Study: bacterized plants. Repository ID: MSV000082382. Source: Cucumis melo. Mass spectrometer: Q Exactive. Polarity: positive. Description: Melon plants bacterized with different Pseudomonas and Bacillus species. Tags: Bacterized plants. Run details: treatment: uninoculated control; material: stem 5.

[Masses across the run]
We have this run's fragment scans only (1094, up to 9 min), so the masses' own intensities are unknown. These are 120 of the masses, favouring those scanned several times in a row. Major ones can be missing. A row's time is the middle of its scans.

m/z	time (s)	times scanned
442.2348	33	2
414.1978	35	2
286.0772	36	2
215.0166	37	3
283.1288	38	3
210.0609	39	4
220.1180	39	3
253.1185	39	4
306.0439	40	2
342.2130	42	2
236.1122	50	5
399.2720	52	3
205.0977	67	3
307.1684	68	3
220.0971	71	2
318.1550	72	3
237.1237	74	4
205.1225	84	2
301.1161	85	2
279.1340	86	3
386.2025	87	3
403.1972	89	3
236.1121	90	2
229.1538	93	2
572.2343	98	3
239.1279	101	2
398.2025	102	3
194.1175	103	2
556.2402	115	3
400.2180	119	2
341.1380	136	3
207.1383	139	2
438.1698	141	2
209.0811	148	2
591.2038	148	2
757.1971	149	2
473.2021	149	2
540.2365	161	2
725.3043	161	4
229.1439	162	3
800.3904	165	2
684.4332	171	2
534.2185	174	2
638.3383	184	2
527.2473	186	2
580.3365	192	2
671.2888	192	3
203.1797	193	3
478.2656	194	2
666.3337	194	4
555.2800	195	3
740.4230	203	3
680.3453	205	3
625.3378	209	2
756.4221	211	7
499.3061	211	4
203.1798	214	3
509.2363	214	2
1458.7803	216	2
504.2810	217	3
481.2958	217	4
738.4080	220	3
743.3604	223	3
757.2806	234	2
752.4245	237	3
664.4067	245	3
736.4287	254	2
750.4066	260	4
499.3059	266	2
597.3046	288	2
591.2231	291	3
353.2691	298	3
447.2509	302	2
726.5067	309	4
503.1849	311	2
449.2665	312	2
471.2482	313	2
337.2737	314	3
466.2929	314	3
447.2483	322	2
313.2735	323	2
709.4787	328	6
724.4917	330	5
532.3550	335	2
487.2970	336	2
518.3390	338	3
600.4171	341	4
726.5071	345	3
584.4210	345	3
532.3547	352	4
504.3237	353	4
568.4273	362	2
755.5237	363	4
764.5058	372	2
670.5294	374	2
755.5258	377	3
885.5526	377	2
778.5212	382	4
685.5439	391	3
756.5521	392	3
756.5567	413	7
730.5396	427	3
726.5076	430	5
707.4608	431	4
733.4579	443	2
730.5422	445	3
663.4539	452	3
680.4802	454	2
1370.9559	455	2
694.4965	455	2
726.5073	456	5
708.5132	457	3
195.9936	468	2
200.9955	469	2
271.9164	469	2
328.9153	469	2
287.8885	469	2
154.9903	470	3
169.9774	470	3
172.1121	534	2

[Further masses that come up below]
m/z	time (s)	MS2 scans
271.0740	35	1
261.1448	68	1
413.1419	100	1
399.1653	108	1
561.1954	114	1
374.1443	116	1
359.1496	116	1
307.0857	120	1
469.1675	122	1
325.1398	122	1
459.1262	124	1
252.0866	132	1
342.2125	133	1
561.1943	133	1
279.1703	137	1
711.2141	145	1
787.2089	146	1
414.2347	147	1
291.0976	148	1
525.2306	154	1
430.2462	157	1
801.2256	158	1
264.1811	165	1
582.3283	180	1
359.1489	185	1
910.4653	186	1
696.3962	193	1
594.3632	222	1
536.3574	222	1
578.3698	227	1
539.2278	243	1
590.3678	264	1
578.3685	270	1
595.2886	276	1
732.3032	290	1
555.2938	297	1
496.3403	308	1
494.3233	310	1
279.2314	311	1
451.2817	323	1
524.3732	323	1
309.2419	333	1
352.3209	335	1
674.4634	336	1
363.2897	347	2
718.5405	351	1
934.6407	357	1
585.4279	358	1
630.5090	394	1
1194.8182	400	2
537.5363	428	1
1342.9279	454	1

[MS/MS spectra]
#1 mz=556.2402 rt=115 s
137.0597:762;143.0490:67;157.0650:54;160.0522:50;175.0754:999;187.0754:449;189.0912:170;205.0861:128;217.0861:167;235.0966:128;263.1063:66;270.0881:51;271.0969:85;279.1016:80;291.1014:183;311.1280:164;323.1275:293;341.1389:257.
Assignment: [M+NH4]+ of C26H34O12; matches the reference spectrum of c1(OC)cc(C(O)C2COC(c3ccc(OC4OC(CO)C(O)C(O)C4O)c(OC)c3)C2CO)ccc1O. No standard was run, so an isomer is possible. (Lignan glycosides).
Annotated peaks:
  137.0597 C8H9O2+
  157.0650 C11H9O+
  175.0754 C11H11O2+
  187.0754 C12H11O2+
  189.0912 C12H13O2+
  205.0861 C12H13O3+
  217.0861 C13H13O3+
  271.0969 C16H15O4+
  279.1016 C18H15O3+
  291.1014 C19H15O3+

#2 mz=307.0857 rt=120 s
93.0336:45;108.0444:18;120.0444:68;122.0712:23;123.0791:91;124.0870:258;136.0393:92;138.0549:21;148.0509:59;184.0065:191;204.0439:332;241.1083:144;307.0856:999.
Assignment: [M+H]+ of C13H14N4O3S, probably Cc1cc(C)nc(NS(=O)(=O)c2ccc(NC=O)cc2)n1. Class: Benzene and substituted derivatives.
Possible structures for C13H14N4O3S [M+H]+ (probability):
  Cc1cc(C)nc(NS(=O)(=O)c2ccc(NC=O)cc2)n1 73%
  something else 27%
Annotated peaks:
  93.0336 C6H5O+
  108.0444 C6H6NO+
  120.0444 C7H6NO+
  122.0712 C6H8N3+
  123.0791 C6H9N3+•
  124.0870 C6H10N3+
  136.0393 C7H6NO2+
  138.0549 C7H8NO2+
  148.0509 C7H6N3O+
  184.0065 C7H6NO3S+
  204.0439 C6H10N3O3S+
  241.1083 C13H13N4O+ loss of H2O2S
  307.0856 C13H15N4O3S+ (precursor)

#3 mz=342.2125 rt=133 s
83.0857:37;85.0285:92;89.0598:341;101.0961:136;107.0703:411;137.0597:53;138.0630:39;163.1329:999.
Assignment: Likely CCCCOCCOCCOC1OC(CO)C(O)C(O)C1O or a close isomer (C14H28O8, [M+NH4]+). Class: Organooxygen compounds.
Annotated peaks:
  85.0285 C4H5O2+
  89.0598 C4H9O2+
  101.0961 C6H13O+
  107.0703 C4H11O3+
  137.0597 C8H9O2+
  163.1329 C8H19O3+

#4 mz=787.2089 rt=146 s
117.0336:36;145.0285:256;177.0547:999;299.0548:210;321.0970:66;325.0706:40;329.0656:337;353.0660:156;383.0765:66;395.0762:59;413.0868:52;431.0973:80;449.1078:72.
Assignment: COc1cc(C=CC(=O)OCC2OC(OC3C(c4c(O)cc5oc(-c6ccc(O)c(O)c6)cc(=O)c5c4O)OC(CO)C(O)C3O)C(O)C(O)C2O)ccc1O or a close isomer (C37H38O19, [M+H]+). Class: Flavonoids.
Possible structures for C37H38O19 [M+H]+ (probability):
  COc1cc(C=CC(=O)OCC2OC(OC3C(c4c(O)cc5oc(-c6ccc(O)c(O)c6)cc(=O)c5c4O)OC(CO)C(O)C3O)C(O)C(O)C2O)ccc1O 19%
  7-O-(6-feruoylglucosyl)isoorientin, COc1cc(C=CC(=O)OCC2OC(Oc3cc4oc(-c5ccc(O)c(O)c5)cc(=O)c4c(O)c3C3OC(CO)C(O)C(O)C3O)C(O)C(O)C2O)ccc1O 8%
  something else 73%
Annotated peaks:
  145.0285 C9H5O2+
  177.0547 C10H9O3+
  299.0548 C16H11O6+
  321.0970 C16H17O7+
  329.0656 C17H13O7+
  353.0660 C19H13O7+
  383.0765 C20H15O8+
  395.0762 C21H15O8+
  413.0868 C21H17O9+
  431.0973 C21H19O10+
  449.1078 C21H21O11+

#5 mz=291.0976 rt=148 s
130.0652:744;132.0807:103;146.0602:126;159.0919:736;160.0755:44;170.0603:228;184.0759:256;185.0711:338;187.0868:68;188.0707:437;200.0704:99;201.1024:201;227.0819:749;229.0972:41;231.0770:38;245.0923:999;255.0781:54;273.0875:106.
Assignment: [M+H]+ of C14H14N2O5; best candidate, uncertain: Malonyltryptophan, O=C(O)CC(=O)NC(Cc1c[nH]c2ccccc12)C(=O)O. Class: Carboxylic acids and derivatives.
Possible structures for C14H14N2O5 [M+H]+ (probability):
  Malonyltryptophan, O=C(O)CC(=O)NC(Cc1c[nH]c2ccccc12)C(=O)O 68%
  something else 32%
Annotated peaks:
  130.0652 C9H8N+
  132.0807 C9H10N+
  146.0602 C9H8NO+
  159.0919 C10H11N2+
  160.0755 C10H10NO+
  170.0603 C11H8NO+
  184.0759 C12H10NO+
  185.0711 C11H9N2O+
  187.0868 C11H11N2O+
  188.0707 C11H10NO2+
  200.0704 C12H10NO2+ loss of C2H5NO3
  201.1024 C12H13N2O+ loss of C2H2O4
  227.0819 C13H11N2O2+ loss of CH2O2 + H2O
  229.0972 C13H13N2O2+ loss of CH2O3
  245.0923 C13H13N2O3+ loss of CH2O2
  273.0875 C14H13N2O4+ loss of H2O

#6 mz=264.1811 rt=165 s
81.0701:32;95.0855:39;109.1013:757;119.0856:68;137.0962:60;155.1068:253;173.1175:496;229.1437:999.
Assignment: A weak lead: MG 9:1;O, C12H22O5, [M+NH4]+.
Annotated peaks:
  109.1013 C8H13+
  119.0856 C9H11+
  137.0962 C9H13O+
  155.1068 C9H15O2+
  173.1175 C9H17O3+ loss of C3H9NO2
  229.1437 C12H21O4+ loss of H2O + NH3

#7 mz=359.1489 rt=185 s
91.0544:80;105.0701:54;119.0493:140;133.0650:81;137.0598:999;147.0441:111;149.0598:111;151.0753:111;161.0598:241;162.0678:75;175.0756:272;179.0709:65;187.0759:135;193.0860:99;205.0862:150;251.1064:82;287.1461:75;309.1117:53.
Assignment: Tentatively COc1cc(C(O)C(CO)Oc2ccc(C=CCO)cc2OC)ccc1O or a related isomer (C20H24O7, [M+H-H2O]+).
Possible structures for C20H24O7 [M+H-H2O]+ (probability):
  COc1cc(C(O)C(CO)Oc2ccc(C=CCO)cc2OC)ccc1O 36%
  something else 64%
Annotated peaks:
  91.0544 C7H7+
  105.0701 C8H9+
  119.0493 C8H7O+
  133.0650 C9H9O+
  137.0598 C8H9O2+
  147.0441 C9H7O2+
  149.0598 C9H9O2+
  151.0753 C9H11O2+
  161.0598 C10H9O2+
  175.0756 C11H11O2+
  179.0709 C10H11O3+
  187.0759 C12H11O2+
  193.0860 C11H13O3+
  205.0862 C12H13O3+
  251.1064 C17H15O2+
  309.1117 C19H17O4+

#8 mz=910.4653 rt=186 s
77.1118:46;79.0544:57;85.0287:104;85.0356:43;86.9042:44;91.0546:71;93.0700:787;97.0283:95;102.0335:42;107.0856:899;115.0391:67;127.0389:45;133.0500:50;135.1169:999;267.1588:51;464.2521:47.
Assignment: CC1(C)C2CC=C(COC3OC(COC4OCC(O)(CO)C4O)C(O)C(O)C3O)C1C2 or a close isomer (C21H34O10, [2M+NH4]+). Class: Prenol lipids. Another ion of the same compound would help confirm this.
Annotated peaks:
  79.0544 C6H7+
  85.0287 C4H5O2+
  91.0546 C7H7+
  93.0700 C7H9+
  97.0283 C5H5O2+
  102.0335 C7H4N+
  107.0856 C8H11+
  115.0391 C5H7O3+
  127.0389 C6H7O3+
  133.0500 C5H9O4+
  135.1169 C10H15+
  267.1588 C15H23O4+

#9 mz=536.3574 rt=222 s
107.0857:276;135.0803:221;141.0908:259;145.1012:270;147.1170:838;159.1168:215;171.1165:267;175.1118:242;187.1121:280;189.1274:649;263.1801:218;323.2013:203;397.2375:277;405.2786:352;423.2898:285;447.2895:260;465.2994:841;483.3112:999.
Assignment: [M+NH4]+ of C30H46O7; best candidate, uncertain: Cucurbitacin R, CC(C)(O)CCC(=O)C(C)(O)C1C(O)CC2(C)C3CC=C4C(CC(O)C(=O)C4(C)C)C3(C)C(=O)CC12C.
Possible structures for C30H46O7 [M+NH4]+ (probability):
  Cucurbitacin R, CC(C)(O)CCC(=O)C(C)(O)C1C(O)CC2(C)C3CC=C4C(CC(O)C(=O)C4(C)C)C3(C)C(=O)CC12C 56%
  something else 44%
Annotated peaks:
  107.0857 C8H11+
  135.0803 C9H11O+
  141.0908 C8H13O2+
  145.1012 C11H13+
  147.1170 C11H15+
  159.1168 C12H15+
  171.1165 C13H15+
  175.1118 C12H15O+
  187.1121 C13H15O+
  189.1274 C13H17O+
  263.1801 C20H23+
  405.2786 C28H37O2+
  423.2898 C28H39O3+
  447.2895 C30H39O3+
  465.2994 C30H41O4+
  483.3112 C30H43O5+ loss of 2 H2O + NH3

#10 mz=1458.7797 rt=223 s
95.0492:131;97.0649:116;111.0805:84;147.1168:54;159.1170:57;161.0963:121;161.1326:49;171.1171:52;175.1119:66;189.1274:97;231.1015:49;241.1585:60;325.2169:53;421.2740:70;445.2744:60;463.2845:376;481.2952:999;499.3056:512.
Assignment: Tentatively Cucurbitacin B 2-O-beta-D-glucoside, CC(=O)OC(C)(C)C=CC(=O)C(C)(O)C1C(O)CC2(C)C3CC=C4C(CC(OC5OC(CO)C(O)C(O)C5O)C(=O)C4(C)C)C3(C)C(=O)CC12C or a related isomer (C38H56O13, [2M+NH4]+). Class: Steroids and steroid derivatives. Another ion of the same compound would help confirm this.
Annotated peaks:
  95.0492 C6H7O+
  97.0649 C6H9O+
  111.0805 C7H11O+
  147.1168 C11H15+
  159.1170 C12H15+
  161.0963 C11H13O+
  161.1326 C12H17+
  171.1171 C13H15+
  175.1119 C12H15O+
  189.1274 C13H17O+
  231.1015 C14H15O3+
  241.1585 C17H21O+
  325.2169 C22H29O2+
  421.2740 C28H37O3+
  445.2744 C30H37O3+
  463.2845 C30H39O4+
  481.2952 C30H41O5+
  499.3056 C30H43O6+

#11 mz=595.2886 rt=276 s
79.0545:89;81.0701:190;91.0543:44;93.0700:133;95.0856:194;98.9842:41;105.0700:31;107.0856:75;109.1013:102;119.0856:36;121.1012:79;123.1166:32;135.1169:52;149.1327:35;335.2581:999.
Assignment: Likely the lipid LPI 18:3 (C27H47O12P, [M+H]+).
Annotated peaks:
  79.0545 C6H7+
  81.0701 C6H9+
  91.0543 C7H7+
  93.0700 C7H9+
  95.0856 C7H11+
  98.9842 H4O4P+
  107.0856 C8H11+
  109.1013 C8H13+
  121.1012 C9H13+
  135.1169 C10H15+
  335.2581 C21H35O3+

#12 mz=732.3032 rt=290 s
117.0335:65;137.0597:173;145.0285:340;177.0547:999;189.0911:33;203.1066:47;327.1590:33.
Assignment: [M+NH4]+ of C40H42O12; best candidate, uncertain: COc1cc(C=CC(=O)OCC(Cc2ccc(O)c(OC)c2)C(COC(=O)C=Cc2ccc(O)c(OC)c2)Cc2ccc(O)c(OC)c2)ccc1O. Class: Dibenzylbutane lignans.
Possible structures for C40H42O12 [M+NH4]+ (probability):
  COc1cc(C=CC(=O)OCC(Cc2ccc(O)c(OC)c2)C(COC(=O)C=Cc2ccc(O)c(OC)c2)Cc2ccc(O)c(OC)c2)ccc1O 65%
  COc1ccc(C=CC(=O)OCC(Cc2ccc(O)c(OC)c2)C(COC(=O)C=Cc2ccc(O)c(OC)c2)Cc2ccc(O)c(OC)c2)cc1O 7%
  something else 28%
Annotated peaks:
  117.0335 C8H5O+
  137.0597 C8H9O2+
  145.0285 C9H5O2+
  177.0547 C10H9O3+
  203.1066 C13H15O2+

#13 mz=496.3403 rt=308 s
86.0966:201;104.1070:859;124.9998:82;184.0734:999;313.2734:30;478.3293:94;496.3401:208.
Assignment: Lipid: LPC 16:0 (C24H50NO7P, [M+H]+). Branching and the place of the chain on the backbone are not determined.
Annotated peaks:
  86.0966 C5H12N+
  104.1070 C5H14NO+
  124.9998 C2H6O4P+
  184.0734 C5H15NO4P+
  478.3293 C24H49NO6P+ loss of H2O
  496.3401 C24H51NO7P+ (precursor)

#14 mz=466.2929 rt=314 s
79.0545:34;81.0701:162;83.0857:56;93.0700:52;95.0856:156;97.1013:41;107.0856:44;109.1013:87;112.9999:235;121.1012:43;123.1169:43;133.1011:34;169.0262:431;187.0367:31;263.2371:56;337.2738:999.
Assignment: Tentatively CCCCCC=CCC=CCCCCCCCC(=O)OCC(O)COP(=O)(O)OC or a related isomer (C22H41O7P, [M+NH4]+). Class: Glycerophospholipids.
Annotated peaks:
  81.0701 C6H9+
  83.0857 C6H11+
  93.0700 C7H9+
  95.0856 C7H11+
  97.1013 C7H13+
  107.0856 C8H11+
  109.1013 C8H13+
  112.9999 CH6O4P+
  121.1012 C9H13+
  123.1169 C9H15+
  169.0262 C4H10O5P+
  263.2371 C18H31O+
  337.2738 C21H37O3+

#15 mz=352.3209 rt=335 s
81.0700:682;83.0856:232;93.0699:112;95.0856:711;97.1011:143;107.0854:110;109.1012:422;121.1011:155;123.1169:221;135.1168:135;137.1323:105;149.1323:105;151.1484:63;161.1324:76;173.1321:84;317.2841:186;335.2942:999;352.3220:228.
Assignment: A weak lead: FA 22:3, C22H38O2, [M+NH4]+.
Annotated peaks:
  81.0700 C6H9+
  83.0856 C6H11+
  93.0699 C7H9+
  95.0856 C7H11+
  97.1011 C7H13+
  107.0854 C8H11+
  109.1012 C8H13+
  121.1011 C9H13+
  123.1169 C9H15+
  135.1168 C10H15+
  137.1323 C10H17+
  149.1323 C11H17+
  151.1484 C11H19+
  161.1324 C12H17+
  173.1321 C13H17+
  317.2841 C22H37O+ loss of H2O + NH3
  335.2942 C22H39O2+ loss of NH3
  352.3220 C22H42NO2+ (precursor)

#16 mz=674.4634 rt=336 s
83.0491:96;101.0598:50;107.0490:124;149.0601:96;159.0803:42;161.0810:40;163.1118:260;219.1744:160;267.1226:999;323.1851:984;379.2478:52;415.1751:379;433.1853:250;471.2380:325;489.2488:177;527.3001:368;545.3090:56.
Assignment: [M+NH4]+ of C39H60O8, probably CC(C)(C)c1cc(CCC(=O)OCC(CO)(CO)COC(=O)CCc2cc(C(C)(C)C)c(O)c(C(C)(C)C)c2)cc(C(C)(C)C)c1O. Class: Benzene and substituted derivatives.
Possible structures for C39H60O8 [M+NH4]+ (probability):
  CC(C)(C)c1cc(CCC(=O)OCC(CO)(CO)COC(=O)CCc2cc(C(C)(C)C)c(O)c(C(C)(C)C)c2)cc(C(C)(C)C)c1O 77%
  something else 23%
Annotated peaks:
  83.0491 C5H7O+
  101.0598 C5H9O2+
  107.0490 C7H7O+ hydroxybenzyl
  149.0601 C9H9O2+
  159.0803 C11H11O+
  161.0810 C7H13O4+
  163.1118 C11H15O+
  219.1744 C15H23O+
  267.1226 C14H19O5+
  323.1851 C18H27O5+
  379.2478 C22H35O5+
  433.1853 C23H29O8+
  489.2488 C27H37O8+
  545.3090 C31H45O8+

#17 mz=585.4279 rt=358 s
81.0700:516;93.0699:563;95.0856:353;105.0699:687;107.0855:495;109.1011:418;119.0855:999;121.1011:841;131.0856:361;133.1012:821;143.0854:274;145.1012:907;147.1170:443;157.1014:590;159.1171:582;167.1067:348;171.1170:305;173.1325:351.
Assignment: Formula C40H56O3, ion [M+H]+. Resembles Antheraxanthin (CC(C=CC=C(C)C=CC1=C(C)CC(O)CC1(C)C)=CC=CC=C(C)C=CC=C(C)C=CC12OC1(C)CC(O)CC2(C)C) but not peak for peak; possibly an isomer. (Lipids and lipid-like molecules / Prenol lipids).
Annotated peaks:
  93.0699 C7H9+
  95.0856 C7H11+
  105.0699 C8H9+
  107.0855 C8H11+
  109.1011 C8H13+
  119.0855 C9H11+
  121.1011 C9H13+
  131.0856 C10H11+
  133.1012 C10H13+
  143.0854 C11H11+
  145.1012 C11H13+
  147.1170 C11H15+
  157.1014 C12H13+
  159.1171 C12H15+
  171.1170 C13H15+
  173.1325 C13H17+

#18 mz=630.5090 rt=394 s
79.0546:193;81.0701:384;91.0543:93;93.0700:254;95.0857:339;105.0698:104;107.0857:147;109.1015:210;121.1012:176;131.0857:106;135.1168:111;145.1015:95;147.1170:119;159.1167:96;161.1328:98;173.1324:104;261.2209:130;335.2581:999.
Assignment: diacylglycerol; DG 18:3_18:3; C39H64O5; [M+NH4]+.
Annotated peaks:
  79.0546 C6H7+
  81.0701 C6H9+
  91.0543 C7H7+
  93.0700 C7H9+
  95.0857 C7H11+
  105.0698 C8H9+
  107.0857 C8H11+
  109.1015 C8H13+
  121.1012 C9H13+
  131.0857 C10H11+
  135.1168 C10H15+
  145.1015 C11H13+
  147.1170 C11H15+
  159.1167 C12H15+
  161.1328 C12H17+
  173.1324 C13H17+
  261.2209 C18H29O+
  335.2581 C21H35O3+

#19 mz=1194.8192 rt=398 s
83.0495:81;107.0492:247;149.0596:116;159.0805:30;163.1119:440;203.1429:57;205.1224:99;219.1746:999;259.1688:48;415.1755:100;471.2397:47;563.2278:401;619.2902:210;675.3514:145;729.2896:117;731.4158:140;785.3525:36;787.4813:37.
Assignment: [M+NH4]+ of C73H108O12, probably Antioxidant 1010, CC(C)(C)c1cc(CCC(=O)OCC(COC(=O)CCc2cc(C(C)(C)C)c(O)c(C(C)(C)C)c2)(COC(=O)CCc2cc(C(C)(C)C)c(O)c(C(C)(C)C)c2)COC(=O)CCc2cc(C(C)(C)C)c(O)c(C(C)(C)C)c2)cc(C(C)(C)C)c1O.
Possible structures for C73H108O12 [M+NH4]+ (probability):
  Antioxidant 1010, CC(C)(C)c1cc(CCC(=O)OCC(COC(=O)CCc2cc(C(C)(C)C)c(O)c(C(C)(C)C)c2)(COC(=O)CCc2cc(C(C)(C)C)c(O)c(C(C)(C)C)c2)COC(=O)CCc2cc(C(C)(C)C)c(O)c(C(C)(C)C)c2)cc(C(C)(C)C)c1O 85%
  something else 15%
Annotated peaks:
  83.0495 C5H7O+
  107.0492 C7H7O+ hydroxybenzyl
  149.0596 C9H9O2+
  163.1119 C11H15O+
  203.1429 C14H19O+
  205.1224 C13H17O2+
  219.1746 C15H23O+
  259.1688 C17H23O2+
  415.1755 C23H27O7+
  471.2397 C27H35O7+
  675.3514 C40H51O9+
  729.2896 C41H45O12+
  731.4158 C44H59O9+

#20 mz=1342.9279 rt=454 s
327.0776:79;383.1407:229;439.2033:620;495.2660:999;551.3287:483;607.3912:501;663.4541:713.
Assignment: [2M+NH4]+ of C42H63O4P; best candidate, uncertain: Tris(2,4-di-tert-butylphenyl)phosphate, CC(C)(C)c1ccc(OP(=O)(Oc2ccc(C(C)(C)C)cc2C(C)(C)C)Oc2ccc(C(C)(C)C)cc2C(C)(C)C)c(C(C)(C)C)c1. Another ion of the same compound would help confirm this.

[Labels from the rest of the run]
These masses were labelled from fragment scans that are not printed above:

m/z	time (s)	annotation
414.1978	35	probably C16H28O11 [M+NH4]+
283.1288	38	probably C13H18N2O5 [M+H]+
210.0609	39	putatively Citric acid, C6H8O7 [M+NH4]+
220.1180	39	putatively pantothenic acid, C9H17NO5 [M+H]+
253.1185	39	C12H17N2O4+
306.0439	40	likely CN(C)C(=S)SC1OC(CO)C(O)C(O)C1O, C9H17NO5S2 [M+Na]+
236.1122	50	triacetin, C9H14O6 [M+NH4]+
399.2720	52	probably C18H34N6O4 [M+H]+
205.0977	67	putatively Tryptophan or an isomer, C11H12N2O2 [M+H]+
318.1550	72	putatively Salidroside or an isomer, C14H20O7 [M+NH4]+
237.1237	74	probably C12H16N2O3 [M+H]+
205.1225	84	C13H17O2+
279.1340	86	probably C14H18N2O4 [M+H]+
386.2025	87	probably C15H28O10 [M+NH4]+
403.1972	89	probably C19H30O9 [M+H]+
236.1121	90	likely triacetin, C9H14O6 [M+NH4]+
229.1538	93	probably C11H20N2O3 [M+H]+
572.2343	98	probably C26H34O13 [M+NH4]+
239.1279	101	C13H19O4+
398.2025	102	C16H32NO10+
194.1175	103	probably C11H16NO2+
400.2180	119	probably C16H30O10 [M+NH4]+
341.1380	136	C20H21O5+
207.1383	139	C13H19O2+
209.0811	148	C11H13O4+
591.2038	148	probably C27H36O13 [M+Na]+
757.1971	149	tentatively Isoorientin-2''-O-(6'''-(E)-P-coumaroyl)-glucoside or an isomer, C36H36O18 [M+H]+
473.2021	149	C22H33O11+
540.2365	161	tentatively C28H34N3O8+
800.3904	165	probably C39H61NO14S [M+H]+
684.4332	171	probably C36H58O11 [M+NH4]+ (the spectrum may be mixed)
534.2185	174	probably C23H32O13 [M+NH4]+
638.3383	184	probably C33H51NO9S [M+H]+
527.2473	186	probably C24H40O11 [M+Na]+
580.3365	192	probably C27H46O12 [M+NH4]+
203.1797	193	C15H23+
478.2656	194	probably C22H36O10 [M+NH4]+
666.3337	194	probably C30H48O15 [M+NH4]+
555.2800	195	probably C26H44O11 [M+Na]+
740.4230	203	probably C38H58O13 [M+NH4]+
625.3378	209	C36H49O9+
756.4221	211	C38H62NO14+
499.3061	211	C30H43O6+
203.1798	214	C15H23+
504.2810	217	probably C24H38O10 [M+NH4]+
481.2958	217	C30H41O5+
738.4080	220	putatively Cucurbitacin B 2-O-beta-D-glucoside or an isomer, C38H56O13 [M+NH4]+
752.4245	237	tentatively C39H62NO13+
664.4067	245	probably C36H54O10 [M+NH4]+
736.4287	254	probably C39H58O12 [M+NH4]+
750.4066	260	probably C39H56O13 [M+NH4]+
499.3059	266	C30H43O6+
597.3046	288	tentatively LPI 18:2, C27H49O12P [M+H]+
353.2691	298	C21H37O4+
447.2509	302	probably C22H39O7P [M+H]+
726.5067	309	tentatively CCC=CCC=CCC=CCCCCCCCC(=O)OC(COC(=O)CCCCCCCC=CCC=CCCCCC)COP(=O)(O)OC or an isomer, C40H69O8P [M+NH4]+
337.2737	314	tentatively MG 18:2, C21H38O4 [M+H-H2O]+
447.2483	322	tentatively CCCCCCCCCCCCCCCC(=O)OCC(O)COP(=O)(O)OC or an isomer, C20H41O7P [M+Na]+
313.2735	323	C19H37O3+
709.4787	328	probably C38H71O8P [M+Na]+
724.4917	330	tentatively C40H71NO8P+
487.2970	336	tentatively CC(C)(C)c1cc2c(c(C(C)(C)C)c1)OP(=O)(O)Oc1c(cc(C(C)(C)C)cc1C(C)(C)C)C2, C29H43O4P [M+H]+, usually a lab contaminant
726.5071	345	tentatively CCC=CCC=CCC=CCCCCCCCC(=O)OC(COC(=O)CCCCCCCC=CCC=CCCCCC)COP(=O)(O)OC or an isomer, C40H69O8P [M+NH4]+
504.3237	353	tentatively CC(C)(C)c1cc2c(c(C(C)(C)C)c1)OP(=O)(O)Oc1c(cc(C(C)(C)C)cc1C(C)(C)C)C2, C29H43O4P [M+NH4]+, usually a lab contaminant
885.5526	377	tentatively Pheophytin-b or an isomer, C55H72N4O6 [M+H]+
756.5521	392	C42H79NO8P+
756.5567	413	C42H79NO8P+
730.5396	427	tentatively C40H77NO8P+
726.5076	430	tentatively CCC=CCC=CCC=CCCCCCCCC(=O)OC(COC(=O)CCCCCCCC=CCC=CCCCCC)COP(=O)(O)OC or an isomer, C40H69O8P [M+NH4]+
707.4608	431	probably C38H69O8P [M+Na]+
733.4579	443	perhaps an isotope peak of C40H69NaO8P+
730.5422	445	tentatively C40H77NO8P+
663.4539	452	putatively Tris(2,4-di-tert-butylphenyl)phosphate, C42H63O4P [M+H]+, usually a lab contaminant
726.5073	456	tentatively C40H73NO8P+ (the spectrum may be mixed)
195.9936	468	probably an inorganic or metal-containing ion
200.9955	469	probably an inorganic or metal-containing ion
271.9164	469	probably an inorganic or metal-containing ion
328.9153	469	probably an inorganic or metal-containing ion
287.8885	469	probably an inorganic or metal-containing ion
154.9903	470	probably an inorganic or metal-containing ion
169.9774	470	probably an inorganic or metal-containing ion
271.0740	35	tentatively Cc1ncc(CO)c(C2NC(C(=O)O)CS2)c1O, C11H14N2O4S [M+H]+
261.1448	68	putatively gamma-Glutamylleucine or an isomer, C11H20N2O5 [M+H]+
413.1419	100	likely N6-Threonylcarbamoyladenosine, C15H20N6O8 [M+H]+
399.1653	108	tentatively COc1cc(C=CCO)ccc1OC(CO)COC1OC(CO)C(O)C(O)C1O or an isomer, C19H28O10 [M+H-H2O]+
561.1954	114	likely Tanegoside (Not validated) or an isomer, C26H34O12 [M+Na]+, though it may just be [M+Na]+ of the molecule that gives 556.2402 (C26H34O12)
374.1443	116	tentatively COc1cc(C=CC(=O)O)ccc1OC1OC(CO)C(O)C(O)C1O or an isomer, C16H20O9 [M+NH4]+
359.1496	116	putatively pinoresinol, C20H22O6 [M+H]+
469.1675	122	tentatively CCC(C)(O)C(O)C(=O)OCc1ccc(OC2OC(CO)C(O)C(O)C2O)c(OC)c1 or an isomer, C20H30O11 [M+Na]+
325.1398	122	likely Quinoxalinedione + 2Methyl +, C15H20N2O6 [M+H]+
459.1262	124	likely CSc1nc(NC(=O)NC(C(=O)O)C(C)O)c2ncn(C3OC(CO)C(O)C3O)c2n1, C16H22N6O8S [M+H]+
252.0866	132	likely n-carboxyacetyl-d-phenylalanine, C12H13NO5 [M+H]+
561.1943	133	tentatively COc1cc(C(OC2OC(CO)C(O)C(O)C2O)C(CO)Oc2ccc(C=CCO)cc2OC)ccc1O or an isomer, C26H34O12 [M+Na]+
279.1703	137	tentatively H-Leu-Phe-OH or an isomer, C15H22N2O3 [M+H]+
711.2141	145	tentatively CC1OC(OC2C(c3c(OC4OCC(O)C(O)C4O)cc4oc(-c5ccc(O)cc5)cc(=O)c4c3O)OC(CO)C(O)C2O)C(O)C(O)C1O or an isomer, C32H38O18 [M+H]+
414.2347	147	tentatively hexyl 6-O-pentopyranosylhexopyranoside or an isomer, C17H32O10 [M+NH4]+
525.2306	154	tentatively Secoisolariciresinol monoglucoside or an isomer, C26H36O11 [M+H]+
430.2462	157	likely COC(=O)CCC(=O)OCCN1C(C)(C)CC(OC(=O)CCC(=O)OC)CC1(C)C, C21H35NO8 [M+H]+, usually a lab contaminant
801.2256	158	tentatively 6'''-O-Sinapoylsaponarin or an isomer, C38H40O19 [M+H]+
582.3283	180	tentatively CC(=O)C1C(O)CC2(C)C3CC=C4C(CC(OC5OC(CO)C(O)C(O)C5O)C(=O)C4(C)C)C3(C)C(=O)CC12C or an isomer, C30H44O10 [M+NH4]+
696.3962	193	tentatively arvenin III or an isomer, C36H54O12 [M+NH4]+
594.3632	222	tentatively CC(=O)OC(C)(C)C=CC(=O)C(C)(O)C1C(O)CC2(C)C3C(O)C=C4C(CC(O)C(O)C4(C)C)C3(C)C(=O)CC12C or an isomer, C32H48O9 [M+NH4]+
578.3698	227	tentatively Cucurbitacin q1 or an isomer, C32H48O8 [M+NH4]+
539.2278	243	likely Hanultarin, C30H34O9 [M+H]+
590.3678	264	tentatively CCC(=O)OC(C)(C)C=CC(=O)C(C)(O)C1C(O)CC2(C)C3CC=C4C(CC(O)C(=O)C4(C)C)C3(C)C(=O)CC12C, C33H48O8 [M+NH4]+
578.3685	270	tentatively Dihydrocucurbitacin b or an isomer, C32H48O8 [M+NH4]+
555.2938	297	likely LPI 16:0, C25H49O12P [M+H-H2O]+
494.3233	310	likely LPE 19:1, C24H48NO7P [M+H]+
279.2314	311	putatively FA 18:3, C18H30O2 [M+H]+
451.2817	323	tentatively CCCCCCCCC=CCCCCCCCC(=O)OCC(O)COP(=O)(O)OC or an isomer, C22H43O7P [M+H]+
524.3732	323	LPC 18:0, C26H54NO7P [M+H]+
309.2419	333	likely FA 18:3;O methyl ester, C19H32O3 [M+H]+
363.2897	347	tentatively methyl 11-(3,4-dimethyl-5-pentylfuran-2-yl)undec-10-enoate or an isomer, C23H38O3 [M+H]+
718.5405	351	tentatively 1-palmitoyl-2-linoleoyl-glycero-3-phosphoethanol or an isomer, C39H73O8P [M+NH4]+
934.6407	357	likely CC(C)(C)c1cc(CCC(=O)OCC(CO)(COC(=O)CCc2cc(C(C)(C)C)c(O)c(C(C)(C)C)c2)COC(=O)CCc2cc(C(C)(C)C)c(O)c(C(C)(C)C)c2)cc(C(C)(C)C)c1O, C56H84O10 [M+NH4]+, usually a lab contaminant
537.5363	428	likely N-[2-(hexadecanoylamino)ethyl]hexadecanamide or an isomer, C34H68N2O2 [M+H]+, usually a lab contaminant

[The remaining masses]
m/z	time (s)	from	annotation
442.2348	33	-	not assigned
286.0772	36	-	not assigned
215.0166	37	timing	probably [M+Na]+ of the molecule that gives 210.0609 (putatively Citric acid)
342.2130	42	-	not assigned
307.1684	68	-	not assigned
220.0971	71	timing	probably [M+H-NH3]+ of the molecule that gives 237.1237 (C12H16N2O3)
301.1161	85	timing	probably [M+Na]+ of the molecule that gives 279.1340 (C14H18N2O4)
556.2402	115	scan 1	putatively COc1cc(C(O)C2COC(c3ccc(OC4OC(CO)C(O)C(O)C4O)c(OC)c3)C2CO)ccc1O or an isomer, C26H34O12 [M+NH4]+
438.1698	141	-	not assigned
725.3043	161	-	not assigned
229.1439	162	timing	probably [M+H-H2O]+ of the molecule that gives 264.1811 (tentatively MG 9:1;O)
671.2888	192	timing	probably [M+Na]+ of the molecule that gives 666.3337 (C30H48O15)
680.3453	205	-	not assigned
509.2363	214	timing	probably [M+Na]+ of the molecule that gives 504.2810 (C24H38O10)
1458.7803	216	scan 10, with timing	probably [2M+NH4]+ of the molecule that gives 738.4080 (putatively Cucurbitacin B 2-O-beta-D-glucoside or an isomer)
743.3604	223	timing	probably [M+Na]+ of the molecule that gives 738.4080 (putatively Cucurbitacin B 2-O-beta-D-glucoside or an isomer)
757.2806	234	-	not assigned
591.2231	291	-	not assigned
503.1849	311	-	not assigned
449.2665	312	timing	probably [M+H]+ of the molecule that gives 466.2929 (tentatively CCCCCC=CCC=CCCCCCCCC(=O)OCC(O)COP(=O)(O)OC or an isomer)
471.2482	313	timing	probably [M+Na]+ of the molecule that gives 466.2929 (tentatively CCCCCC=CCC=CCCCCCCCC(=O)OCC(O)COP(=O)(O)OC or an isomer)
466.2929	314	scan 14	tentatively CCCCCC=CCC=CCCCCCCCC(=O)OCC(O)COP(=O)(O)OC or an isomer, C22H41O7P [M+NH4]+
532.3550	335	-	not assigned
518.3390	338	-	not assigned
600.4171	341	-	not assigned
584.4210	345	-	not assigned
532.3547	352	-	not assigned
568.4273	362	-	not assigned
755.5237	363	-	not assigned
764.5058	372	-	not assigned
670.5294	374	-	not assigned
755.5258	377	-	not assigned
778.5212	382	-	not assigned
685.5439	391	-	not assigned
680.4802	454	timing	probably [M+NH4]+ of the molecule that gives 663.4539 (putatively Tris(2,4-di-tert-butylphenyl)phosphate), usually a lab contaminant
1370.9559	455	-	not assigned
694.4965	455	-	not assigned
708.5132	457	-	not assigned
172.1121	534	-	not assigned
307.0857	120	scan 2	likely Cc1cc(C)nc(NS(=O)(=O)c2ccc(NC=O)cc2)n1, C13H14N4O3S [M+H]+
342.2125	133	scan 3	likely CCCCOCCOCCOC1OC(CO)C(O)C(O)C1O or an isomer, C14H28O8 [M+NH4]+, usually a lab contaminant
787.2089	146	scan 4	COc1cc(C=CC(=O)OCC2OC(OC3C(c4c(O)cc5oc(-c6ccc(O)c(O)c6)cc(=O)c5c4O)OC(CO)C(O)C3O)C(O)C(O)C2O)ccc1O or an isomer, C37H38O19 [M+H]+
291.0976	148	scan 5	tentatively Malonyltryptophan, C14H14N2O5 [M+H]+
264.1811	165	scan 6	tentatively MG 9:1;O, C12H22O5 [M+NH4]+
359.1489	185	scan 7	tentatively COc1cc(C(O)C(CO)Oc2ccc(C=CCO)cc2OC)ccc1O or an isomer, C20H24O7 [M+H-H2O]+
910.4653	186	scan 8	likely CC1(C)C2CC=C(COC3OC(COC4OCC(O)(CO)C4O)C(O)C(O)C3O)C1C2 or an isomer, C21H34O10 [2M+NH4]+
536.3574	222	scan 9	tentatively Cucurbitacin R, C30H46O7 [M+NH4]+
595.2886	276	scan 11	likely LPI 18:3, C27H47O12P [M+H]+
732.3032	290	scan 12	tentatively COc1cc(C=CC(=O)OCC(Cc2ccc(O)c(OC)c2)C(COC(=O)C=Cc2ccc(O)c(OC)c2)Cc2ccc(O)c(OC)c2)ccc1O, C40H42O12 [M+NH4]+
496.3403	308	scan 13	LPC 16:0, C24H50NO7P [M+H]+
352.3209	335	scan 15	tentatively FA 22:3, C22H38O2 [M+NH4]+
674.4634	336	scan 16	likely CC(C)(C)c1cc(CCC(=O)OCC(CO)(CO)COC(=O)CCc2cc(C(C)(C)C)c(O)c(C(C)(C)C)c2)cc(C(C)(C)C)c1O, C39H60O8 [M+NH4]+, usually a lab contaminant
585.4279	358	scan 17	tentatively Antheraxanthin or an isomer, C40H56O3 [M+H]+
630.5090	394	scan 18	DG 18:3_18:3, C39H64O5 [M+NH4]+
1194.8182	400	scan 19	likely Antioxidant 1010, C73H108O12 [M+NH4]+, usually a lab contaminant
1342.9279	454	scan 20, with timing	probably [2M+NH4]+ of the molecule that gives 663.4539 (putatively Tris(2,4-di-tert-butylphenyl)phosphate), usually a lab contaminant

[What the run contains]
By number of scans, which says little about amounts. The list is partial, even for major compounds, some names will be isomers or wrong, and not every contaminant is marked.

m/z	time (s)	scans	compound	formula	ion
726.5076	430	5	tentatively CCC=CCC=CCC=CCCCCCCCC(=O)OC(COC(=O)CCCCCCCC=CCC=CCCCCC)COP(=O)(O)OC or an isomer	C40H69O8P	[M+NH4]+
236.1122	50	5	triacetin	C9H14O6	[M+NH4]+
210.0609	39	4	putatively Citric acid	C6H8O7	[M+NH4]+
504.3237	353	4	tentatively CC(C)(C)c1cc2c(c(C(C)(C)C)c1)OP(=O)(O)Oc1c(cc(C(C)(C)C)cc1C(C)(C)C)C2, usually a lab contaminant	C29H43O4P	[M+NH4]+
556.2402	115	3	putatively COc1cc(C(O)C2COC(c3ccc(OC4OC(CO)C(O)C(O)C4O)c(OC)c3)C2CO)ccc1O or an isomer	C26H34O12	[M+NH4]+
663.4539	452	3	putatively Tris(2,4-di-tert-butylphenyl)phosphate, usually a lab contaminant	C42H63O4P	[M+H]+
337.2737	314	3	tentatively MG 18:2	C21H38O4	[M+H-H2O]+
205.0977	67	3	putatively Tryptophan or an isomer	C11H12N2O2	[M+H]+
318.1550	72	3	putatively Salidroside or an isomer	C14H20O7	[M+NH4]+
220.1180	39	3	putatively pantothenic acid	C9H17NO5	[M+H]+
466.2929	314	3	tentatively CCCCCC=CCC=CCCCCCCCC(=O)OCC(O)COP(=O)(O)OC or an isomer	C22H41O7P	[M+NH4]+
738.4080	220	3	putatively Cucurbitacin B 2-O-beta-D-glucoside or an isomer	C38H56O13	[M+NH4]+
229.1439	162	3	tentatively MG 9:1;O	C12H22O5	probably [M+H-H2O]+
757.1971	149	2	tentatively Isoorientin-2''-O-(6'''-(E)-P-coumaroyl)-glucoside or an isomer	C36H36O18	[M+H]+
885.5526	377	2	tentatively Pheophytin-b or an isomer	C55H72N4O6	[M+H]+
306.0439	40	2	likely CN(C)C(=S)SC1OC(CO)C(O)C(O)C1O	C9H17NO5S2	[M+Na]+
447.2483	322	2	tentatively CCCCCCCCCCCCCCCC(=O)OCC(O)COP(=O)(O)OC or an isomer	C20H41O7P	[M+Na]+
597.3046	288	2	tentatively LPI 18:2	C27H49O12P	[M+H]+
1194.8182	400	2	likely Antioxidant 1010, usually a lab contaminant	C73H108O12	[M+NH4]+
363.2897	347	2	tentatively methyl 11-(3,4-dimethyl-5-pentylfuran-2-yl)undec-10-enoate or an isomer	C23H38O3	[M+H]+
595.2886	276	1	likely LPI 18:3	C27H47O12P	[M+H]+
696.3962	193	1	tentatively arvenin III or an isomer	C36H54O12	[M+NH4]+
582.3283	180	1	tentatively CC(=O)C1C(O)CC2(C)C3CC=C4C(CC(OC5OC(CO)C(O)C(O)C5O)C(=O)C4(C)C)C3(C)C(=O)CC12C or an isomer	C30H44O10	[M+NH4]+
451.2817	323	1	tentatively CCCCCCCCC=CCCCCCCCC(=O)OCC(O)COP(=O)(O)OC or an isomer	C22H43O7P	[M+H]+
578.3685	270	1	tentatively Dihydrocucurbitacin b or an isomer	C32H48O8	[M+NH4]+
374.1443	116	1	tentatively COc1cc(C=CC(=O)O)ccc1OC1OC(CO)C(O)C(O)C1O or an isomer	C16H20O9	[M+NH4]+
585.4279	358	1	tentatively Antheraxanthin or an isomer	C40H56O3	[M+H]+
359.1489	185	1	tentatively COc1cc(C(O)C(CO)Oc2ccc(C=CCO)cc2OC)ccc1O or an isomer	C20H24O7	[M+H-H2O]+
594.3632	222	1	tentatively CC(=O)OC(C)(C)C=CC(=O)C(C)(O)C1C(O)CC2(C)C3C(O)C=C4C(CC(O)C(O)C4(C)C)C3(C)C(=O)CC12C or an isomer	C32H48O9	[M+NH4]+
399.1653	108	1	tentatively COc1cc(C=CCO)ccc1OC(CO)COC1OC(CO)C(O)C(O)C1O or an isomer	C19H28O10	[M+H-H2O]+
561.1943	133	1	tentatively COc1cc(C(OC2OC(CO)C(O)C(O)C2O)C(CO)Oc2ccc(C=CCO)cc2OC)ccc1O or an isomer	C26H34O12	[M+Na]+
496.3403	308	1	LPC 16:0	C24H50NO7P	[M+H]+
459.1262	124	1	likely CSc1nc(NC(=O)NC(C(=O)O)C(C)O)c2ncn(C3OC(CO)C(O)C3O)c2n1	C16H22N6O8S	[M+H]+
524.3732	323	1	LPC 18:0	C26H54NO7P	[M+H]+
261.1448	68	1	putatively gamma-Glutamylleucine or an isomer	C11H20N2O5	[M+H]+
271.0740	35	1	tentatively Cc1ncc(CO)c(C2NC(C(=O)O)CS2)c1O	C11H14N2O4S	[M+H]+
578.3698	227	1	tentatively Cucurbitacin q1 or an isomer	C32H48O8	[M+NH4]+
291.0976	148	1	tentatively Malonyltryptophan	C14H14N2O5	[M+H]+
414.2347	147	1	tentatively hexyl 6-O-pentopyranosylhexopyranoside or an isomer	C17H32O10	[M+NH4]+
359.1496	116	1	putatively pinoresinol	C20H22O6	[M+H]+
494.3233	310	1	likely LPE 19:1	C24H48NO7P	[M+H]+
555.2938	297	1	likely LPI 16:0	C25H49O12P	[M+H-H2O]+
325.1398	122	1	likely Quinoxalinedione + 2Methyl +	C15H20N2O6	[M+H]+
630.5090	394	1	DG 18:3_18:3	C39H64O5	[M+NH4]+
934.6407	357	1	likely CC(C)(C)c1cc(CCC(=O)OCC(CO)(COC(=O)CCc2cc(C(C)(C)C)c(O)c(C(C)(C)C)c2)COC(=O)CCc2cc(C(C)(C)C)c(O)c(C(C)(C)C)c2)cc(C(C)(C)C)c1O, usually a lab contaminant	C56H84O10	[M+NH4]+
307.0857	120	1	likely Cc1cc(C)nc(NS(=O)(=O)c2ccc(NC=O)cc2)n1	C13H14N4O3S	[M+H]+
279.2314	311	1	putatively FA 18:3	C18H30O2	[M+H]+
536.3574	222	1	tentatively Cucurbitacin R	C30H46O7	[M+NH4]+
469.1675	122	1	tentatively CCC(C)(O)C(O)C(=O)OCc1ccc(OC2OC(CO)C(O)C(O)C2O)c(OC)c1 or an isomer	C20H30O11	[M+Na]+
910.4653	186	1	likely CC1(C)C2CC=C(COC3OC(COC4OCC(O)(CO)C4O)C(O)C(O)C3O)C1C2 or an isomer	C21H34O10	[2M+NH4]+
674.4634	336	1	likely CC(C)(C)c1cc(CCC(=O)OCC(CO)(CO)COC(=O)CCc2cc(C(C)(C)C)c(O)c(C(C)(C)C)c2)cc(C(C)(C)C)c1O, usually a lab contaminant	C39H60O8	[M+NH4]+
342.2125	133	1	likely CCCCOCCOCCOC1OC(CO)C(O)C(O)C1O or an isomer, usually a lab contaminant	C14H28O8	[M+NH4]+
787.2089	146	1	COc1cc(C=CC(=O)OCC2OC(OC3C(c4c(O)cc5oc(-c6ccc(O)c(O)c6)cc(=O)c5c4O)OC(CO)C(O)C3O)C(O)C(O)C2O)ccc1O or an isomer	C37H38O19	[M+H]+
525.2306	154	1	tentatively Secoisolariciresinol monoglucoside or an isomer	C26H36O11	[M+H]+
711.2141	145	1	tentatively CC1OC(OC2C(c3c(OC4OCC(O)C(O)C4O)cc4oc(-c5ccc(O)cc5)cc(=O)c4c3O)OC(CO)C(O)C2O)C(O)C(O)C1O or an isomer	C32H38O18	[M+H]+
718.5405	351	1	tentatively 1-palmitoyl-2-linoleoyl-glycero-3-phosphoethanol or an isomer	C39H73O8P	[M+NH4]+
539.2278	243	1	likely Hanultarin	C30H34O9	[M+H]+
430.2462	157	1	likely COC(=O)CCC(=O)OCCN1C(C)(C)CC(OC(=O)CCC(=O)OC)CC1(C)C, usually a lab contaminant	C21H35NO8	[M+H]+
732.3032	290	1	tentatively COc1cc(C=CC(=O)OCC(Cc2ccc(O)c(OC)c2)C(COC(=O)C=Cc2ccc(O)c(OC)c2)Cc2ccc(O)c(OC)c2)ccc1O	C40H42O12	[M+NH4]+
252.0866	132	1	likely n-carboxyacetyl-d-phenylalanine	C12H13NO5	[M+H]+
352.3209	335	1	tentatively FA 22:3	C22H38O2	[M+NH4]+
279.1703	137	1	tentatively H-Leu-Phe-OH or an isomer	C15H22N2O3	[M+H]+
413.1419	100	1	likely N6-Threonylcarbamoyladenosine	C15H20N6O8	[M+H]+
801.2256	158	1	tentatively 6'''-O-Sinapoylsaponarin or an isomer	C38H40O19	[M+H]+
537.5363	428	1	likely N-[2-(hexadecanoylamino)ethyl]hexadecanamide or an isomer, usually a lab contaminant	C34H68N2O2	[M+H]+
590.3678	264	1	tentatively CCC(=O)OC(C)(C)C=CC(=O)C(C)(O)C1C(O)CC2(C)C3CC=C4C(CC(O)C(=O)C4(C)C)C3(C)C(=O)CC12C	C33H48O8	[M+NH4]+
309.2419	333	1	likely FA 18:3;O methyl ester	C19H32O3	[M+H]+